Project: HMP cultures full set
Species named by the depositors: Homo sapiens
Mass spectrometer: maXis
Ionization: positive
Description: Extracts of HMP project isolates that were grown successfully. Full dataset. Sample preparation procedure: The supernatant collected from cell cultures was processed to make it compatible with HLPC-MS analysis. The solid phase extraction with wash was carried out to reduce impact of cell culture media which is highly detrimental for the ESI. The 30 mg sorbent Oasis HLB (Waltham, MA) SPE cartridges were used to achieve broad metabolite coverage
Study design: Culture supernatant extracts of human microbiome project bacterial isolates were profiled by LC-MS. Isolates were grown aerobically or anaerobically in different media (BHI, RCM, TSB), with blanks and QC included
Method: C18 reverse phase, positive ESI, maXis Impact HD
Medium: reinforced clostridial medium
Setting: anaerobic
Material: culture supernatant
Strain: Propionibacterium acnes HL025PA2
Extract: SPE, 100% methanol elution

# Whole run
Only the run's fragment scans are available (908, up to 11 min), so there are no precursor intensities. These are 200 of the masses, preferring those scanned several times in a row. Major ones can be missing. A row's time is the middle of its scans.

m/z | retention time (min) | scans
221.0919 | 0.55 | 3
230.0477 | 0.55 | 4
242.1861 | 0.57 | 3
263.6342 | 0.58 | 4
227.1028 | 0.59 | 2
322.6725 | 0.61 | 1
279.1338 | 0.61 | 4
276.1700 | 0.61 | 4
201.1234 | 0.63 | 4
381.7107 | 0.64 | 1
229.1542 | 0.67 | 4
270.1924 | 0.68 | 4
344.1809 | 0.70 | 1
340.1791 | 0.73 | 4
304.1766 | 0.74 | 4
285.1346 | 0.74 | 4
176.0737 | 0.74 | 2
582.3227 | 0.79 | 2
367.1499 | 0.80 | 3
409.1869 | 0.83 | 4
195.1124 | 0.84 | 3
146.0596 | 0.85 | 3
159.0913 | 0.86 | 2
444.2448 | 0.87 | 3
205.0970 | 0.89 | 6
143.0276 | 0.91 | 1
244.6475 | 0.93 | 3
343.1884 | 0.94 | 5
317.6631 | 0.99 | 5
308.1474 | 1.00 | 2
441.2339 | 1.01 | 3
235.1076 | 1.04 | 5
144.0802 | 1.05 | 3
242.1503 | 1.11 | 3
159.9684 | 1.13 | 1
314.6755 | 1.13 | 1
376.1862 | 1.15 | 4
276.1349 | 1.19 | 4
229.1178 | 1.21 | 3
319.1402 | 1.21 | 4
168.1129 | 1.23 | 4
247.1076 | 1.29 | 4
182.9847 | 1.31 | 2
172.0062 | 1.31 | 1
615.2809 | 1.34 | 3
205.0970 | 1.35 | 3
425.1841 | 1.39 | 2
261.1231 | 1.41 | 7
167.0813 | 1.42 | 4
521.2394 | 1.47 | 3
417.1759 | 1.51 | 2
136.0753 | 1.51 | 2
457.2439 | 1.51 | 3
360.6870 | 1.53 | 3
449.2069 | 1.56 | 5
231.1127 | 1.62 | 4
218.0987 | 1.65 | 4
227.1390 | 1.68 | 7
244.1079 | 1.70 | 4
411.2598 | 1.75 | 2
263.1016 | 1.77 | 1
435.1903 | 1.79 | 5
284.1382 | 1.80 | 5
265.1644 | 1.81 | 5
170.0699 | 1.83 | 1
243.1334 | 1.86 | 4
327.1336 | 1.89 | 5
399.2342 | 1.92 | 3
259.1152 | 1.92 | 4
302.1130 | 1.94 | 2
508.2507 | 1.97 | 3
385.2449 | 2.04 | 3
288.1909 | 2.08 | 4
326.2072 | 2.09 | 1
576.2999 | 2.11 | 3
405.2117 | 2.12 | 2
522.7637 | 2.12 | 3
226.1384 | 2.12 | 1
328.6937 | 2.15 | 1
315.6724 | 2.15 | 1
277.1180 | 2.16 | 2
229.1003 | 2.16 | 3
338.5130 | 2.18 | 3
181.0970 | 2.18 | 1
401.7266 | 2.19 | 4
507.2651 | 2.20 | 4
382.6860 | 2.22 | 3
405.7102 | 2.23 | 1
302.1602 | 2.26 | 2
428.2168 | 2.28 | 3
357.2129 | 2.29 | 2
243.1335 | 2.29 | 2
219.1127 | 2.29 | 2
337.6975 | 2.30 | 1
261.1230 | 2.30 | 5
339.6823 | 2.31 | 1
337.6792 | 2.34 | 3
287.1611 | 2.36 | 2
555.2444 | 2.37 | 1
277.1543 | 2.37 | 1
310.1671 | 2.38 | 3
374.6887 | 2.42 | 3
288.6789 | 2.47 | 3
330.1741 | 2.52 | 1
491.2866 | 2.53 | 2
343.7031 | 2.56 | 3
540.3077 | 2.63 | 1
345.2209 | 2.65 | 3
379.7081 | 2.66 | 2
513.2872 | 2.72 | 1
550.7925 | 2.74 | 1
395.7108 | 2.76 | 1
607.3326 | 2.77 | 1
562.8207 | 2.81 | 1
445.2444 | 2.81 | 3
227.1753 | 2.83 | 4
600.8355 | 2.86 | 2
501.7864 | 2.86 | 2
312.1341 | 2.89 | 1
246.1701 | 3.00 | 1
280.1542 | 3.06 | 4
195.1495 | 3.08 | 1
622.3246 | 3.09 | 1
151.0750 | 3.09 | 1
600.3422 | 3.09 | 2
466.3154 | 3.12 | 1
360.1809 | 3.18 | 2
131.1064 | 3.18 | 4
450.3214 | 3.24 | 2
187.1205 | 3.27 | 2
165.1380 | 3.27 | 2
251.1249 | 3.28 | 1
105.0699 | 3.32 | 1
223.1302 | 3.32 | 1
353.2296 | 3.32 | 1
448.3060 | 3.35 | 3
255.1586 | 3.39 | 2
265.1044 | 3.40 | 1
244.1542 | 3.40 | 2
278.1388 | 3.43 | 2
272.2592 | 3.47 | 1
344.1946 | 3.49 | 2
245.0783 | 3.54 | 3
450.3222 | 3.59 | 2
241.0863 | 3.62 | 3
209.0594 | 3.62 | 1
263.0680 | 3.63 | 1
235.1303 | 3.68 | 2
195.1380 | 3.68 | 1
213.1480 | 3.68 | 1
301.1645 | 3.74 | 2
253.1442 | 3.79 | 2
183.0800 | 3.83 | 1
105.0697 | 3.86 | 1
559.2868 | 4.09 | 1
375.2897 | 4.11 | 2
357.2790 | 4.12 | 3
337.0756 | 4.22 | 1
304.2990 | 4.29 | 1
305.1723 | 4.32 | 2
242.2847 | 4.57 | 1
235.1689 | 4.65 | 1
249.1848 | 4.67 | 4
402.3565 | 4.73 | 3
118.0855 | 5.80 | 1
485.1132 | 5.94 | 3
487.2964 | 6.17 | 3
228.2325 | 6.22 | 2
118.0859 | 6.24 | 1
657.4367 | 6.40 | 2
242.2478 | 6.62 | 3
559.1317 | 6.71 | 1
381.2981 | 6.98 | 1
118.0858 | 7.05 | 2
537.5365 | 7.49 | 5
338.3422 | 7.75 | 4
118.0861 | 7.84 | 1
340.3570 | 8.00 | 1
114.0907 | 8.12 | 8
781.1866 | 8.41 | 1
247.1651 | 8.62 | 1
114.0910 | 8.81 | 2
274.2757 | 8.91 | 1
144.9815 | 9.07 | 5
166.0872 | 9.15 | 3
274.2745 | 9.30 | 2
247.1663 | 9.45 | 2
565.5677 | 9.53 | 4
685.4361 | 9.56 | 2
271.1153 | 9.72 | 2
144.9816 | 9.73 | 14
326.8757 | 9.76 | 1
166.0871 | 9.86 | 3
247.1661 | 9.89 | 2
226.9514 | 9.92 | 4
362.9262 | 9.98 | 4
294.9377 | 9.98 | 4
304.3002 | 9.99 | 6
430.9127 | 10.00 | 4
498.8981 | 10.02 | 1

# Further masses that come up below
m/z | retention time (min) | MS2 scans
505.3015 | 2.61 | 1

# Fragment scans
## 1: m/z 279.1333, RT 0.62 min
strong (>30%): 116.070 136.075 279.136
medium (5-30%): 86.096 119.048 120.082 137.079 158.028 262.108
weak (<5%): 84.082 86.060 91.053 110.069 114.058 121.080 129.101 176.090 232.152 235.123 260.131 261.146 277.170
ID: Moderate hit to tyrosyl-proline, NC(Cc1ccc(O)cc1)C(=O)N1CCCC1C(=O)O; C14H18N2O4 as [M+H]+. The formula is firmer than the structure. Belongs to Carboxylic acids and derivatives.
Peaks: 86.096 C5H12N+ (C9H7NO4 lost) | 91.053 C7H7+ (C7H12N2O4 lost) | 116.070 C5H10NO2+ (C9H9NO2 lost) | 119.048 C8H7O+ (C6H12N2O3 lost) | 120.082 C8H10N+ (C6H9NO4 lost) | 136.075 C8H10NO+ (C6H9NO3 lost) | 262.108 C14H16NO4+ (NH3 lost) | 279.136 C14H19N2O4+ precursor

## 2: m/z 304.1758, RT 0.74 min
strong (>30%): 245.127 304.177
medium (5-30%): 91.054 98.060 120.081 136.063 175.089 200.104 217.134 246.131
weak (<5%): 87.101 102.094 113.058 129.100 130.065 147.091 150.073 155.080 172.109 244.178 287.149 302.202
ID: [M+H]+ of C15H21N5O2; probably N=C(N)NCCCC1NC(=O)C(Cc2ccccc2)NC1=O or a near isomer. (p = 0.74). Likely class: Carboxylic acids and derivatives.
Peaks: 91.054 C7H7+ | 98.060 C5H8NO+ | 120.081 C8H10N+ (C7H12N4O2 lost) | 130.065 C9H8N+ (C6H14N4O2 lost) | 136.063 C7H8N2O+• | 147.091 C9H11N2+ (C6H11N3O2 lost) | 172.109 C7H14N3O2+ (C8H8N2 lost) | 200.104 C11H12N4+• | 217.134 C13H17N2O+ (C2H5N3O lost) | 245.127 C14H17N2O2+ (CH5N3 lost) | 287.149 C15H19N4O2+ (NH3 lost) | 304.177 C15H22N5O2+ precursor

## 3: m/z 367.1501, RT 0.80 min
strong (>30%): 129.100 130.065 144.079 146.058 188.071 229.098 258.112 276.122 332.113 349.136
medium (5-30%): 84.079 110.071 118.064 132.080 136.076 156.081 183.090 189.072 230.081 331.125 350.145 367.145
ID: [M+H]+ of C17H22N2O7; probably 1-beta-D-Glucopyranosyl-L-tryptophan, NC(Cc1cn(C2OC(CO)C(O)C(O)C2O)c2ccccc12)C(=O)O or a near isomer. (p = 0.72).
Peaks: 84.079 C5H10N+ | 118.064 C8H8N+ | 130.065 C9H8N+ | 132.080 C9H10N+ | 136.076 C8H10NO+ | 156.081 C11H10N+ | 183.090 C12H11N2+ (C5H12O7 lost) | 188.071 C11H10NO2+ (C6H13NO5 lost) | 229.098 C13H13N2O2+ (C4H10O5 lost) | 230.081 C13H12NO3+ (C4H11NO4 lost) | 258.112 C15H16NO3+ (C2H7NO4 lost) | 276.122 C15H18NO4+ (C2H5NO3 lost) | 332.113 C17H18NO6+ (H2O + NH3 lost) | 350.145 C17H22N2O6+• | 367.145 C17H23N2O7+ precursor
Possible structures for C17H22N2O7 [M+H]+ (probability): 0.18 1-beta-D-Glucopyranosyl-L-tryptophan, NC(Cc1cn(C2OC(CO)C(O)C(O)C2O)c2ccccc12)C(=O)O | 0.11 Tryptophan 2-C-mannoside, NC(Cc1c(C2OC(CO)C(O)C(O)C2O)[nH]c2ccccc12)C(=O)O | 0.71 something else

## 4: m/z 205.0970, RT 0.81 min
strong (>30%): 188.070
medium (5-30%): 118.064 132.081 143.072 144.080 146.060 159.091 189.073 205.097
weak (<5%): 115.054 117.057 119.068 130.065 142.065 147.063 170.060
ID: Tryptophan, C11H12N2O2, [M+H]+, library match (level 2). SMILES NC(Cc1c[nH]c2ccccc12)C(=O)O The isomer O=C(O)CNCc1c[nH]c2ccccc12 fits about as well. Compound class: Organoheterocyclic compounds / Indoles and derivatives.
Peaks: 115.054 C9H7+ (C2H6N2O2 lost) | 118.064 C8H8N+ (C3H5NO2 lost) | 130.065 C9H8N+ (C2H5NO2 lost) | 132.081 C9H10N+ (C2H3NO2 lost) | 142.065 C10H8N+ (CH5NO2 lost) | 144.080 C10H10N+ (CH3NO2 lost) | 146.060 C9H8NO+ (C2H5NO lost) | 159.091 C10H11N2+ (CH2O2 lost) | 170.060 C11H8NO+ (H2O + NH3 lost) | 188.070 C11H10NO2+ (NH3 lost) | 205.097 C11H13N2O2+ precursor

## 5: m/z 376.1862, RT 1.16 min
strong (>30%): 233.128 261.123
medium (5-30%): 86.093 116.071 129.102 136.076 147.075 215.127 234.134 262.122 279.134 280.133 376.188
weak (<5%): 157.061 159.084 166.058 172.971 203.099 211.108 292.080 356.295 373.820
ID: [M+H]+ of C19H25N3O5; probably Pro-Tyr-Pro, O=C(NC(Cc1ccc(O)cc1)C(=O)N1CCCC1C(=O)O)C1CCCN1 or a near isomer. (p = 0.71).
Peaks: 116.071 C5H10NO2+ | 129.102 C6H13N2O+ | 136.076 C8H10NO+ | 147.075 C5H11N2O3+ | 157.061 C6H9N2O3+ | 211.108 C10H15N2O3+ (C9H11NO2 lost) | 215.127 C11H19O4+ (C8H7N3O lost) | 233.128 C13H17N2O2+ (C6H9NO3 lost) | 234.134 C10H20NO5+ (C9H6N2 lost) | 261.123 C14H17N2O3+ (C5H9NO2 lost) | 262.122 C18H16NO+ | 279.134 C14H19N2O4+ (C5H7NO lost) | 280.133 C18H18NO2+ | 376.188 C19H26N3O5+ precursor

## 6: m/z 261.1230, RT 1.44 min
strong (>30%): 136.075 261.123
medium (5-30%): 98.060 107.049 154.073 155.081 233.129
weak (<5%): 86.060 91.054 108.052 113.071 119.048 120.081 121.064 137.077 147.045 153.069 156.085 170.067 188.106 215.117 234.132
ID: Formula C14H16N2O3, ion [M+H]+. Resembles cyclo(tyrosyl-prolyl) (O=C1C(Cc2ccc(O)cc2)N=C(O)C2CCCN12) but not peak for peak; possibly an isomer. Compound class: Carboxylic acids and derivatives.
Peaks: 91.054 C7H7+ (C7H10N2O3 lost) | 98.060 C5H8NO+ (C9H9NO2 lost) | 107.049 C7H7O+ (C7H10N2O2 lost) | 113.071 C5H9N2O+ (C9H8O2 lost) | 119.048 C8H7O+ (C6H10N2O2 lost) | 136.075 C8H10NO+ (C6H7NO2 lost) | 147.045 C9H7O2+ (C5H10N2O lost) | 153.069 C12H9+ (C2H8N2O3 lost) | 154.073 C7H10N2O2+• | 155.081 C7H11N2O2+ (C7H6O lost) | 188.106 C12H14NO+ (C2H3NO2 lost) | 233.129 C13H17N2O2+ (CO lost) | 261.123 C14H17N2O3+ precursor

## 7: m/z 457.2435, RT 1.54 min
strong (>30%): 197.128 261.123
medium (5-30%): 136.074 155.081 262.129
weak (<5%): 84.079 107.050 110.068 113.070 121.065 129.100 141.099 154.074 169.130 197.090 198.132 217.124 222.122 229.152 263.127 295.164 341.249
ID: Tentatively Mabetailiamide, CC(C)C1NC(=O)C2CCCN2C(=O)C(Cc2ccc(O)cc2)NC(=O)C2CCCN2C1=O or a related isomer (C24H32N4O5, [M+H]+). (p = 0.58). Likely class: Carboxylic acids and derivatives.
Peaks: 136.074 C8H10NO+ | 155.081 C7H11N2O2+ | 197.128 C10H17N2O2+ | 261.123 C14H17N2O3+ (C10H16N2O2 lost)

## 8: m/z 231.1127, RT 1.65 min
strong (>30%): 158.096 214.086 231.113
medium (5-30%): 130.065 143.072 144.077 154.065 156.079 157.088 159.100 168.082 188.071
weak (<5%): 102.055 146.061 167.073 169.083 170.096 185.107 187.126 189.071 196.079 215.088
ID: C13H14N2O2, seen as [M+H]+. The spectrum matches Tetrahydroharman-3-carboxylic acid, CC1NC(C(=O)O)Cc2c1[nH]c1ccccc21 (MSI level 2). Compound class: Harmala alkaloids.
Peaks: 102.055 C4H8NO2+ (C9H7N lost) | 130.065 C9H8N+ indolylmethyl (quinolinium) | 143.072 C10H9N+• | 146.061 C9H8NO+ (C4H7NO lost) | 154.065 C11H8N+ (C2H7NO2 lost) | 156.079 C11H10N+ (C2H5NO2 lost) | 158.096 C11H12N+ (C2H3NO2 lost) | 170.096 C12H12N+ (CH3NO2 lost) | 185.107 C12H13N2+ (CH2O2 lost) | 188.071 C11H10NO2+ (C2H5N lost) | 214.086 C13H12NO2+ (NH3 lost) | 231.113 C13H15N2O2+ precursor

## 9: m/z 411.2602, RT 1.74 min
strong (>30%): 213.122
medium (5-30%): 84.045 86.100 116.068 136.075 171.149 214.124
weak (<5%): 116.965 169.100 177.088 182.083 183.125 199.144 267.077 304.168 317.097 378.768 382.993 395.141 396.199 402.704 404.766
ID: [M+H]+ of C20H34N4O5; probably CC(C)C(N)C(=O)NC(C(=O)N1CCCC1C(=O)N1CCCC1C(=O)O)C(C)C or a near isomer. (p = 0.73). Likely class: Polypeptides.
Peaks: 84.045 C4H6NO+ | 136.075 C8H10NO+ | 171.149 C9H19N2O+ | 199.144 C10H19N2O2+ | 213.122 C10H17N2O3+ (C10H18N2O2 lost)

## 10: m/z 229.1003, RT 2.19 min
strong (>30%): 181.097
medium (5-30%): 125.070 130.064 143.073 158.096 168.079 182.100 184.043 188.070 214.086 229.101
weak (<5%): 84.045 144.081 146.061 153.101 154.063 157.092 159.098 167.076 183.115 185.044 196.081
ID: Tentatively cyclo(methionylpropyl), CSCCC1NC(=O)C2CCCN2C1=O or a related isomer (C10H16N2O2S, [M+H]+). (p = 0.62). Likely class: Carboxylic acids and derivatives.
Peaks: 125.070 C6H9N2O+ (C4H8OS lost) | 130.064 C9H8N+ | 181.097 C9H13N2O2+ (CH4S lost) | 184.043 C8H10NO2S+ (C2H7N lost) | 229.101 C10H17N2O2S+ precursor

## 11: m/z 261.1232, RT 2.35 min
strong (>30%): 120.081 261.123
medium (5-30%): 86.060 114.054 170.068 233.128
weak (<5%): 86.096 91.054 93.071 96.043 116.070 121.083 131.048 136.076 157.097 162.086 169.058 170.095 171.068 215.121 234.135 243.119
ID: Level 3: C14H16N2O3 | [M+H]+ | cyclo(Phe-4-Hyp) or isomer | O=C1NC(Cc2ccccc2)C(=O)N2CC(O)CC12. Belongs to Organic acids and derivatives / Carboxylic acids and derivatives.
Peaks: 114.054 C5H8NO2+ (C9H9NO lost) | 120.081 C8H10N+ (C6H7NO3 lost) | 131.048 C9H7O+ (C5H10N2O2 lost) | 170.068 C7H10N2O3+• | 233.128 C13H17N2O2+ (CO lost) | 261.123 C14H17N2O3+ precursor

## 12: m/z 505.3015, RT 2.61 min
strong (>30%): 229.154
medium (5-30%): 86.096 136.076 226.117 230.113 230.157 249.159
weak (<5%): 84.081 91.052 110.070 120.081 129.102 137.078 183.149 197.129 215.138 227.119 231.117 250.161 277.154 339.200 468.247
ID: Tentatively CCC(C)C(NC(=O)C1CCCN1C(=O)C(NC(=O)C(N)Cc1ccc(O)cc1)C(C)CC)C(=O)O or a related isomer (C26H40N4O6, [M+H]+). (p = 0.52).
Peaks: 86.096 C5H12N+ | 136.076 C8H10NO+ | 226.117 C10H16N3O3+ | 229.154 C11H21N2O3+ | 230.113 C9H16N3O4+ | 249.159 C14H21N2O2+
Possible structures for C26H40N4O6 [M+H]+ (probability): 0.38 CCC(C)C(NC(=O)C1CCCN1C(=O)C(NC(=O)C(N)Cc1ccc(O)cc1)C(C)CC)C(=O)O | 0.03 CCC(C)C(NC(=O)C1CCCN1C(=O)C(CC(C)C)NC(=O)C(N)Cc1ccc(O)cc1)C(=O)O (in silico) | 0.03 CCC(C)C(NC(=O)C(N)Cc1ccc(O)cc1)C(=O)N1CCCC1C(=O)NC(CC(C)C)C(=O)O (in silico) | 0.56 something else

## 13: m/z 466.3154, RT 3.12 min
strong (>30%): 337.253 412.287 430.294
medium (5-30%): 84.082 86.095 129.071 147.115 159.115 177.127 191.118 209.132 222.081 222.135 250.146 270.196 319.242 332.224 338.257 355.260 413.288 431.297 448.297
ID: Tentatively glycohyocholic acid, CC(CCC(=O)NCC(=O)O)C1CCC2C3C(O)C(O)C4CC(O)CCC4(C)C3CCC12C or a related isomer (C26H43NO6, [M+H]+). (p = 0.54). Likely class: Steroids and steroid derivatives.
Peaks: 84.082 C5H10N+ | 86.095 C5H12N+ | 159.115 C12H15+ | 177.127 C12H17O+ | 209.132 C16H17+ | 319.242 C24H31+ | 332.224 C20H30NO3+ (C6H14O3 lost) | 337.253 C24H33O+ | 355.260 C24H35O2+ | 430.294 C26H40NO4+ (2 H2O lost)

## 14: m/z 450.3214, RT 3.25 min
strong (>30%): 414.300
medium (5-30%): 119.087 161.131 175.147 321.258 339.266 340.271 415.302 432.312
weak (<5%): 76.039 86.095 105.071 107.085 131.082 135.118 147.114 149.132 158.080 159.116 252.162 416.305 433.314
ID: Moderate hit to Glycoursodeoxycholic acid, CC(CCC(=O)NCC(=O)O)C1CCC2C3C(O)CC4CC(O)CCC4(C)C3CCC12C; C26H43NO5 as [M+H]+. The formula is firmer than the structure. The spectrum does not separate it from Glycohyodeoxycholic acid (CC(CCC(=O)NCC(=O)O)C1CCC2C3CC(O)C4CC(O)CCC4(C)C3CCC12C). Belongs to Lipids and lipid-like molecules > Steroids and steroid derivatives.
Peaks: 158.080 C7H12NO3+ | 161.131 C12H17+ | 175.147 C13H19+ | 321.258 C24H33+ | 339.266 C24H35O+ | 414.300 C26H40NO3+ (2 H2O lost) | 432.312 C26H42NO4+ (H2O lost)

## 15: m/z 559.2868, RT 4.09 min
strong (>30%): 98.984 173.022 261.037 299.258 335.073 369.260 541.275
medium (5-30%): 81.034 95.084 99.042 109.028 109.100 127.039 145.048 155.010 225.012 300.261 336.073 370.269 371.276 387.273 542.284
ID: Likely the lipid LPI 15:0 (C24H47O12P, [M+H]+). (p = 0.75).
Peaks: 81.034 C5H5O+ | 98.984 H4O4P+ | 109.028 C6H5O2+ | 109.100 C8H13+ | 127.039 C6H7O3+ | 145.048 C6H9O4+ | 155.010 C3H8O5P+ | 299.258 C18H35O3+ | 335.073 C9H20O11P+ | 369.260 C21H37O5+ | 371.276 C21H39O5+ (C3H9O7P lost) | 387.273 C21H39O6+ (C3H9O6P lost) | 541.275 C24H46O11P+ (H2O lost)

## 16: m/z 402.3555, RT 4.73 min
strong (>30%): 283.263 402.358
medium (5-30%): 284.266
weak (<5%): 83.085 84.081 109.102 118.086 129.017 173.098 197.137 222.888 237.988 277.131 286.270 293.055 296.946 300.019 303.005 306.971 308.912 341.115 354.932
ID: Tentatively 2-hexadecanoyloxyethyl-bis(2-hydroxyethyl)-methylazanium, CCCCCCCCCCCCCCCC(=O)OCC[N+](C)(CCO)CCO or a related isomer (C23H48NO4, [M]+). This scan alone may not settle the call. (p = 0.64).
Peaks: 283.263 C18H35O2+ (C5H13NO2 lost) | 402.358 C23H48NO4+ precursor

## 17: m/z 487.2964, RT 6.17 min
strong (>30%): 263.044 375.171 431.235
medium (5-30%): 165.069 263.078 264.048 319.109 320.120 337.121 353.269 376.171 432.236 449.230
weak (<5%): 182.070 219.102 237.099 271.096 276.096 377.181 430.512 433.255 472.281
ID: [M+H]+ of C29H43O4P; best candidate, uncertain: CC(C)(C)c1cc2c(c(C(C)(C)C)c1)OP(=O)(O)Oc1c(cc(C(C)(C)C)cc1C(C)(C)C)C2. (p = 0.54). Likely class: Organic phosphoric acids and derivatives.
Peaks: 165.069 C13H9+ | 263.044 C13H12O4P+ | 319.109 C17H20O4P+ (C12H24 lost) | 375.171 C21H28O4P+ (C8H16 lost) | 431.235 C25H36O4P+ (C4H8 lost)
Possible structures for C29H43O4P [M+H]+ (probability): 0.54 CC(C)(C)c1cc2c(c(C(C)(C)C)c1)OP(=O)(O)Oc1c(cc(C(C)(C)C)cc1C(C)(C)C)C2 | 0.03 COP1(=O)Oc2c(cc(C(C)(C)C)cc2C(C)(C)C)-c2cc(C(C)(C)C)cc(C(C)(C)C)c2O1 | 0.03 CC(C)(C)c1cc(C(C)(C)C)c2cc1Cc1cc(c(C(C)(C)C)cc1C(C)(C)C)OP(=O)(O)O2 | 0.40 something else

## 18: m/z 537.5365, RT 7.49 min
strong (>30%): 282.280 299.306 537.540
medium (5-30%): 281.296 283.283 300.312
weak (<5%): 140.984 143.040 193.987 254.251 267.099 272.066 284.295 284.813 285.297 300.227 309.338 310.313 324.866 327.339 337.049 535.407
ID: Tentatively N-[2-(hexadecanoylamino)ethyl]hexadecanamide, CCCCCCCCCCCCCCCC(=O)NCCNC(=O)CCCCCCCCCCCCCCC or a related isomer (C34H68N2O2, [M+H]+). (p = 0.67). Likely class: Fatty Acyls.
Peaks: 281.296 C18H37N2+ | 282.280 C18H36NO+ | 299.306 C18H39N2O+ | 537.540 C34H69N2O2+ precursor

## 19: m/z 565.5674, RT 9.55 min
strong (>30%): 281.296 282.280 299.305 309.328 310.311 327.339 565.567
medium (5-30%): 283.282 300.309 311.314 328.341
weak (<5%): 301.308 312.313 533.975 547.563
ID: [M+H]+ of C36H72N2O2; probably N-[2-(hexadecanoylamino)ethyl]octadecanamide, CCCCCCCCCCCCCCCCCC(=O)NCCNC(=O)CCCCCCCCCCCCCCC or a near isomer. (p = 0.73). Likely class: Fatty Acyls.
Peaks: 281.296 C18H37N2+ | 282.280 C18H36NO+ | 299.305 C18H39N2O+ | 309.328 C20H41N2+ | 310.311 C20H40NO+ | 565.567 C36H73N2O2+ precursor

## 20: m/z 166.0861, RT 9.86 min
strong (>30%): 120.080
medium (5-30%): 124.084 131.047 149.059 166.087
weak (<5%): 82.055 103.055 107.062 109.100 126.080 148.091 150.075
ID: [M+H]+ of C9H11NO2, probably Phenylalanine, NC(Cc1ccccc1)C(=O)O. This scan alone may not settle the call. (p = 0.76).
Peaks: 103.055 C8H7+ (CH5NO2 lost) | 120.080 C8H10N+ phenylalanine immonium | 149.059 C9H9O2+ (NH3 lost) | 166.087 C9H12NO2+ precursor
Possible structures for C9H11NO2 [M+H]+ (probability): 0.76 Phenylalanine, NC(Cc1ccccc1)C(=O)O | 0.24 something else

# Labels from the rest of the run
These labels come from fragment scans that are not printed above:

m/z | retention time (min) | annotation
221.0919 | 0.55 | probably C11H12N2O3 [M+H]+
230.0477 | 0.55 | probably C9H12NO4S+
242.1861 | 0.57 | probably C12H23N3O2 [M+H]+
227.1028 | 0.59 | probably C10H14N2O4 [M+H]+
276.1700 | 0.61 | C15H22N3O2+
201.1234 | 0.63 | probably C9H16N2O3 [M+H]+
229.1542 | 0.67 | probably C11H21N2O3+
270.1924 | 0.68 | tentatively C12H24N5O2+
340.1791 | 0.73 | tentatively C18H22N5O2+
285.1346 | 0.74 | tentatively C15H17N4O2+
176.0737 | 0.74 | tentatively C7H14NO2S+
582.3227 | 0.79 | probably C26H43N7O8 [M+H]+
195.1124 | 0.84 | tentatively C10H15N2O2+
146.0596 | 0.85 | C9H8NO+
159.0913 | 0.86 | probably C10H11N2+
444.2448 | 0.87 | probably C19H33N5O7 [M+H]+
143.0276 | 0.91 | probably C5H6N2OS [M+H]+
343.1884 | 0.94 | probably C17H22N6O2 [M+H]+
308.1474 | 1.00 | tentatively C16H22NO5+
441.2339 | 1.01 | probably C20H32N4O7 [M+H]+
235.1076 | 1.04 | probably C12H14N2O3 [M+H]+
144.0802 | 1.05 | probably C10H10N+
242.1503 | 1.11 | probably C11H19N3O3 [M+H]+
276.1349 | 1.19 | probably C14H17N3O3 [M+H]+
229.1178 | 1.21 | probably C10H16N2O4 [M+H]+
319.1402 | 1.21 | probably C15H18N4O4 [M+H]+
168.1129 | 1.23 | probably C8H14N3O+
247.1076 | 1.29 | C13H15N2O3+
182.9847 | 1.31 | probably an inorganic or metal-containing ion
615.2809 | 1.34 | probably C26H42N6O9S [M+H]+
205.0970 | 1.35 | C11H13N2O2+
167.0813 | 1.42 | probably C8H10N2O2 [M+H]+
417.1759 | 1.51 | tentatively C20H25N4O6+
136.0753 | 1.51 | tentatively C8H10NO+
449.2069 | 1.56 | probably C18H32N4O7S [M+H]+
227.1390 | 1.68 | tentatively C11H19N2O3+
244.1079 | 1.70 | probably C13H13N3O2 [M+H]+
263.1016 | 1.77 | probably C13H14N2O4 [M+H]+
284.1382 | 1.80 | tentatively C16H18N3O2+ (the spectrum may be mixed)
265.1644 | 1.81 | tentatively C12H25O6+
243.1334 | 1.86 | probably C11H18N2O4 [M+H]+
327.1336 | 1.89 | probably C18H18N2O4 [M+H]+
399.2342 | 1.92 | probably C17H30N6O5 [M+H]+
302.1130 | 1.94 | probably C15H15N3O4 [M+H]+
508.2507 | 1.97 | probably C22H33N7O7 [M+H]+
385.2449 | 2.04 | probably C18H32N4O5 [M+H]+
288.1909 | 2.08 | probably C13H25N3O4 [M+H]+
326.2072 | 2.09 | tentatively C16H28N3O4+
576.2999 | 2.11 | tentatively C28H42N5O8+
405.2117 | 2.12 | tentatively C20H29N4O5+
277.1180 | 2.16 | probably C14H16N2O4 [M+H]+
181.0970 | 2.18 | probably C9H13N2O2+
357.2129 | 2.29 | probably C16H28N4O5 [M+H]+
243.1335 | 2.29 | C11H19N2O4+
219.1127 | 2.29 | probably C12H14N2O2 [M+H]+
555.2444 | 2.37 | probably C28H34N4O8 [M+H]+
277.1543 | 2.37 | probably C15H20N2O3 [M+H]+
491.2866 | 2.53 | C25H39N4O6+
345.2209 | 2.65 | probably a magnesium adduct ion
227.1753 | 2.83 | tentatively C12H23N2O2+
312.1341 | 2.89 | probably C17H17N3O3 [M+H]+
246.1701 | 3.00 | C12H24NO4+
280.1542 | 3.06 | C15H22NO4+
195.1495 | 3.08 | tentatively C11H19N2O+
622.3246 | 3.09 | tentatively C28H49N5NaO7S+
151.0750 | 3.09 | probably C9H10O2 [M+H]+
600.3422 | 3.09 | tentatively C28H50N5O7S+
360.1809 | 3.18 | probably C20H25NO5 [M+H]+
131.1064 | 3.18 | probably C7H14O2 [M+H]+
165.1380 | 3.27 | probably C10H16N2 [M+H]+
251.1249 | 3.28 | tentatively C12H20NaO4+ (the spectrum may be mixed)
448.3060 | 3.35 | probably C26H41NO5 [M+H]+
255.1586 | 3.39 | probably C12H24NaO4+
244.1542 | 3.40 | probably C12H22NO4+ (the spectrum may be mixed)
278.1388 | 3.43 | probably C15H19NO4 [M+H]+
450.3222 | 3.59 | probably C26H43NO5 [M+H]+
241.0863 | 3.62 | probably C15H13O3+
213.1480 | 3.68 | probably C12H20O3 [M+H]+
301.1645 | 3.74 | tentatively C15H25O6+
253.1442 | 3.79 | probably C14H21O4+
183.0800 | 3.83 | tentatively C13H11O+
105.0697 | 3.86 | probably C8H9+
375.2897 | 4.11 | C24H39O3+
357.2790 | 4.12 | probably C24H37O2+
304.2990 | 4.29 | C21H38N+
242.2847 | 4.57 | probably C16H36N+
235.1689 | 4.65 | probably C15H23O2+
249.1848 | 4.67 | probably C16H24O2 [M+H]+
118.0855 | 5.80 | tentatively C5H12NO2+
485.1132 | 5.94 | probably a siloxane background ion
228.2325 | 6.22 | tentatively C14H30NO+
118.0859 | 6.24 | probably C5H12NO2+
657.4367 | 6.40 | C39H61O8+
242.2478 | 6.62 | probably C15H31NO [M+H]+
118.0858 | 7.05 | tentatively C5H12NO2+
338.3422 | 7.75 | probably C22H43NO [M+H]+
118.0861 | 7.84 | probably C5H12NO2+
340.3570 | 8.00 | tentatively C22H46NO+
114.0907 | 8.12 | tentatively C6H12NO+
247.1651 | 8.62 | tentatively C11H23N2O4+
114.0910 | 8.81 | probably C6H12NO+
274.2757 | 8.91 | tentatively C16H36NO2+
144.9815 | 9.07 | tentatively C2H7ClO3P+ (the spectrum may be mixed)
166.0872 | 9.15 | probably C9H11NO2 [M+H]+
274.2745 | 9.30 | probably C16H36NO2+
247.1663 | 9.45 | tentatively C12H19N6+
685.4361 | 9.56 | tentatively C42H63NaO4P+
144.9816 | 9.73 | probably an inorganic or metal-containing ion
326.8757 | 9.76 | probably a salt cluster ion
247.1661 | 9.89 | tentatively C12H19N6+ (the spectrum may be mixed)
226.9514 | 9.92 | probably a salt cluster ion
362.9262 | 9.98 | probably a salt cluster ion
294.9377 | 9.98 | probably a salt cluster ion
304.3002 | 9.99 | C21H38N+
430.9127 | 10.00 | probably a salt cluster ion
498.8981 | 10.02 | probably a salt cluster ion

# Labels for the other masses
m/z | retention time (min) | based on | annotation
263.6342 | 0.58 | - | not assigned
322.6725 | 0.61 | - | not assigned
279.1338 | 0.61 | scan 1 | tentatively tyrosyl-proline or an isomer, C14H18N2O4 [M+H]+
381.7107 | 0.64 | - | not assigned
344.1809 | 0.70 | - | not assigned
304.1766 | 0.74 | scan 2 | likely N=C(N)NCCCC1NC(=O)C(Cc2ccccc2)NC1=O or an isomer, C15H21N5O2 [M+H]+
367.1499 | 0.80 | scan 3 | likely 1-beta-D-Glucopyranosyl-L-tryptophan or an isomer, C17H22N2O7 [M+H]+
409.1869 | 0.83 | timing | probably [2M+H]+ of the molecule that gives 205.0970 (putatively Tryptophan or an isomer)
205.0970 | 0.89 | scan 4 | putatively Tryptophan or an isomer, C11H12N2O2 [M+H]+
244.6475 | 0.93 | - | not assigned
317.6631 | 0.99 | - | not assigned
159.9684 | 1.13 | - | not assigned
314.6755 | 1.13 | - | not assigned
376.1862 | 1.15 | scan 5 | likely Pro-Tyr-Pro or an isomer, C19H25N3O5 [M+H]+
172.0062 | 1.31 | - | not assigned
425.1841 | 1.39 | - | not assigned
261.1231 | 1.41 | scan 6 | tentatively cyclo(tyrosyl-prolyl) or an isomer, C14H16N2O3 [M+H]+
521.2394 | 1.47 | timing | probably [2M+H]+ of the molecule that gives 261.1231 (tentatively cyclo(tyrosyl-prolyl) or an isomer)
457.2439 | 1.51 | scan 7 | tentatively Mabetailiamide or an isomer, C24H32N4O5 [M+H]+
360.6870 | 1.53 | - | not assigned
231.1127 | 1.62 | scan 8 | putatively Tetrahydroharman-3-carboxylic acid, C13H14N2O2 [M+H]+
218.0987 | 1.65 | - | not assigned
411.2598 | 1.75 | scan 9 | likely CC(C)C(N)C(=O)NC(C(=O)N1CCCC1C(=O)N1CCCC1C(=O)O)C(C)C or an isomer, C20H34N4O5 [M+H]+
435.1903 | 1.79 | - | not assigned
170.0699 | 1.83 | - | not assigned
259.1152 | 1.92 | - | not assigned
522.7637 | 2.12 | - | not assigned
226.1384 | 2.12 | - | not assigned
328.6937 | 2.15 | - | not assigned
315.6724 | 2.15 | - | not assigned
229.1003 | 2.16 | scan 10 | tentatively cyclo(methionylpropyl) or an isomer, C10H16N2O2S [M+H]+
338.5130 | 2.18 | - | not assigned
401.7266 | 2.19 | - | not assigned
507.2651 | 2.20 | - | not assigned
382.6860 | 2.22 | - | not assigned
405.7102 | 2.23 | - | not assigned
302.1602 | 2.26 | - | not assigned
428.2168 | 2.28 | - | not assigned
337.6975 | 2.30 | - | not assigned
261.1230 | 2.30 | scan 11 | tentatively cyclo(Phe-4-Hyp) or an isomer, C14H16N2O3 [M+H]+
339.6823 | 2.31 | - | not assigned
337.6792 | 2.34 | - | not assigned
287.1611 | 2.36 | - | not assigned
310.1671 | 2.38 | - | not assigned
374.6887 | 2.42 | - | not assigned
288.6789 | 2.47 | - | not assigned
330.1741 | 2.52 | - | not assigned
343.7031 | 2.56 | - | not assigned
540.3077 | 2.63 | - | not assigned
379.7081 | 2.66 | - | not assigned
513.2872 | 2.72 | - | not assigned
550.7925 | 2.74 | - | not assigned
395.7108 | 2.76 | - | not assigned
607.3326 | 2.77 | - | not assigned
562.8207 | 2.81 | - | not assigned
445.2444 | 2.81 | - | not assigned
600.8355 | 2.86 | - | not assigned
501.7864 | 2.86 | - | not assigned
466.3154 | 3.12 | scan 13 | tentatively glycohyocholic acid or an isomer, C26H43NO6 [M+H]+
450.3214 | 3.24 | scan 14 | tentatively Glycoursodeoxycholic acid or an isomer, C26H43NO5 [M+H]+
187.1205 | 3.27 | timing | probably [M+Na]+ of the molecule that gives 165.1380 (C10H16N2)
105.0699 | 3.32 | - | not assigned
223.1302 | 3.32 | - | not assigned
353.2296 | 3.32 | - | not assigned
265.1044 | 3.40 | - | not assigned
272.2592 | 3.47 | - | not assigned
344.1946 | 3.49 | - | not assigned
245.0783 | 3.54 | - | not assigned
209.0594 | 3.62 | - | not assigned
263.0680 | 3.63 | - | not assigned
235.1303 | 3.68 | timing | probably [M+Na]+ of the molecule that gives 213.1480 (C12H20O3)
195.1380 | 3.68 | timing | probably [M+H-H2O]+ of the molecule that gives 213.1480 (C12H20O3)
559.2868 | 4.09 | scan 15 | likely LPI 15:0, C24H47O12P [M+H]+
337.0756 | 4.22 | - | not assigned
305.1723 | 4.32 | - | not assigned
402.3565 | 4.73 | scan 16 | tentatively 2-hexadecanoyloxyethyl-bis(2-hydroxyethyl)-methylazanium or an isomer, C23H48NO4 [M]+, usually a lab contaminant
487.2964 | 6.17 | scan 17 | tentatively CC(C)(C)c1cc2c(c(C(C)(C)C)c1)OP(=O)(O)Oc1c(cc(C(C)(C)C)cc1C(C)(C)C)C2, C29H43O4P [M+H]+, usually a lab contaminant
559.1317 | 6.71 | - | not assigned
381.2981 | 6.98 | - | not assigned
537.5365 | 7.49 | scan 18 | tentatively N-[2-(hexadecanoylamino)ethyl]hexadecanamide or an isomer, C34H68N2O2 [M+H]+, usually a lab contaminant
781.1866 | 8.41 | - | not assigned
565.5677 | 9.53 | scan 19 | likely N-[2-(hexadecanoylamino)ethyl]octadecanamide or an isomer, C36H72N2O2 [M+H]+, usually a lab contaminant
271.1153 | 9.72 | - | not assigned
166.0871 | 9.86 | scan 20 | likely Phenylalanine, C9H11NO2 [M+H]+
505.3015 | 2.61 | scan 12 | tentatively CCC(C)C(NC(=O)C1CCCN1C(=O)C(NC(=O)C(N)Cc1ccc(O)cc1)C(C)CC)C(=O)O or an isomer, C26H40N4O6 [M+H]+

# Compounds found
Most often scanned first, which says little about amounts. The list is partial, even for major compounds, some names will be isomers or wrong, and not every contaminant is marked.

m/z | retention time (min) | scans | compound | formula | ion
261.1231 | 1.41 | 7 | tentatively cyclo(tyrosyl-prolyl) or an isomer | C14H16N2O3 | [M+H]+
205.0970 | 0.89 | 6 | putatively Tryptophan or an isomer | C11H12N2O2 | [M+H]+
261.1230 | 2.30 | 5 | tentatively cyclo(Phe-4-Hyp) or an isomer | C14H16N2O3 | [M+H]+
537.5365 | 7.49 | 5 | tentatively N-[2-(hexadecanoylamino)ethyl]hexadecanamide or an isomer, usually a lab contaminant | C34H68N2O2 | [M+H]+
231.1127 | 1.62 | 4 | putatively Tetrahydroharman-3-carboxylic acid | C13H14N2O2 | [M+H]+
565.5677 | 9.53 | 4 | likely N-[2-(hexadecanoylamino)ethyl]octadecanamide or an isomer, usually a lab contaminant | C36H72N2O2 | [M+H]+
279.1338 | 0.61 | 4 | tentatively tyrosyl-proline or an isomer | C14H18N2O4 | [M+H]+
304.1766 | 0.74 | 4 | likely N=C(N)NCCCC1NC(=O)C(Cc2ccccc2)NC1=O or an isomer | C15H21N5O2 | [M+H]+
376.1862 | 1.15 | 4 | likely Pro-Tyr-Pro or an isomer | C19H25N3O5 | [M+H]+
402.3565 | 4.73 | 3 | tentatively 2-hexadecanoyloxyethyl-bis(2-hydroxyethyl)-methylazanium or an isomer, usually a lab contaminant | C23H48NO4 | [M]+
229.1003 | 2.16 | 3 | tentatively cyclo(methionylpropyl) or an isomer | C10H16N2O2S | [M+H]+
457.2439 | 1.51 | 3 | tentatively Mabetailiamide or an isomer | C24H32N4O5 | [M+H]+
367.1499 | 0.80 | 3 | likely 1-beta-D-Glucopyranosyl-L-tryptophan or an isomer | C17H22N2O7 | [M+H]+
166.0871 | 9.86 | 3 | likely Phenylalanine | C9H11NO2 | [M+H]+
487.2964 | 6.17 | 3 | tentatively CC(C)(C)c1cc2c(c(C(C)(C)C)c1)OP(=O)(O)Oc1c(cc(C(C)(C)C)cc1C(C)(C)C)C2, usually a lab contaminant | C29H43O4P | [M+H]+
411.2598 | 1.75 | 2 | likely CC(C)C(N)C(=O)NC(C(=O)N1CCCC1C(=O)N1CCCC1C(=O)O)C(C)C or an isomer | C20H34N4O5 | [M+H]+
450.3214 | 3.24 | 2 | tentatively Glycoursodeoxycholic acid or an isomer | C26H43NO5 | [M+H]+
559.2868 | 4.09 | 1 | likely LPI 15:0 | C24H47O12P | [M+H]+
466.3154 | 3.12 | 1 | tentatively glycohyocholic acid or an isomer | C26H43NO6 | [M+H]+
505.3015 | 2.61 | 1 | tentatively CCC(C)C(NC(=O)C1CCCN1C(=O)C(NC(=O)C(N)Cc1ccc(O)cc1)C(C)CC)C(=O)O or an isomer | C26H40N4O6 | [M+H]+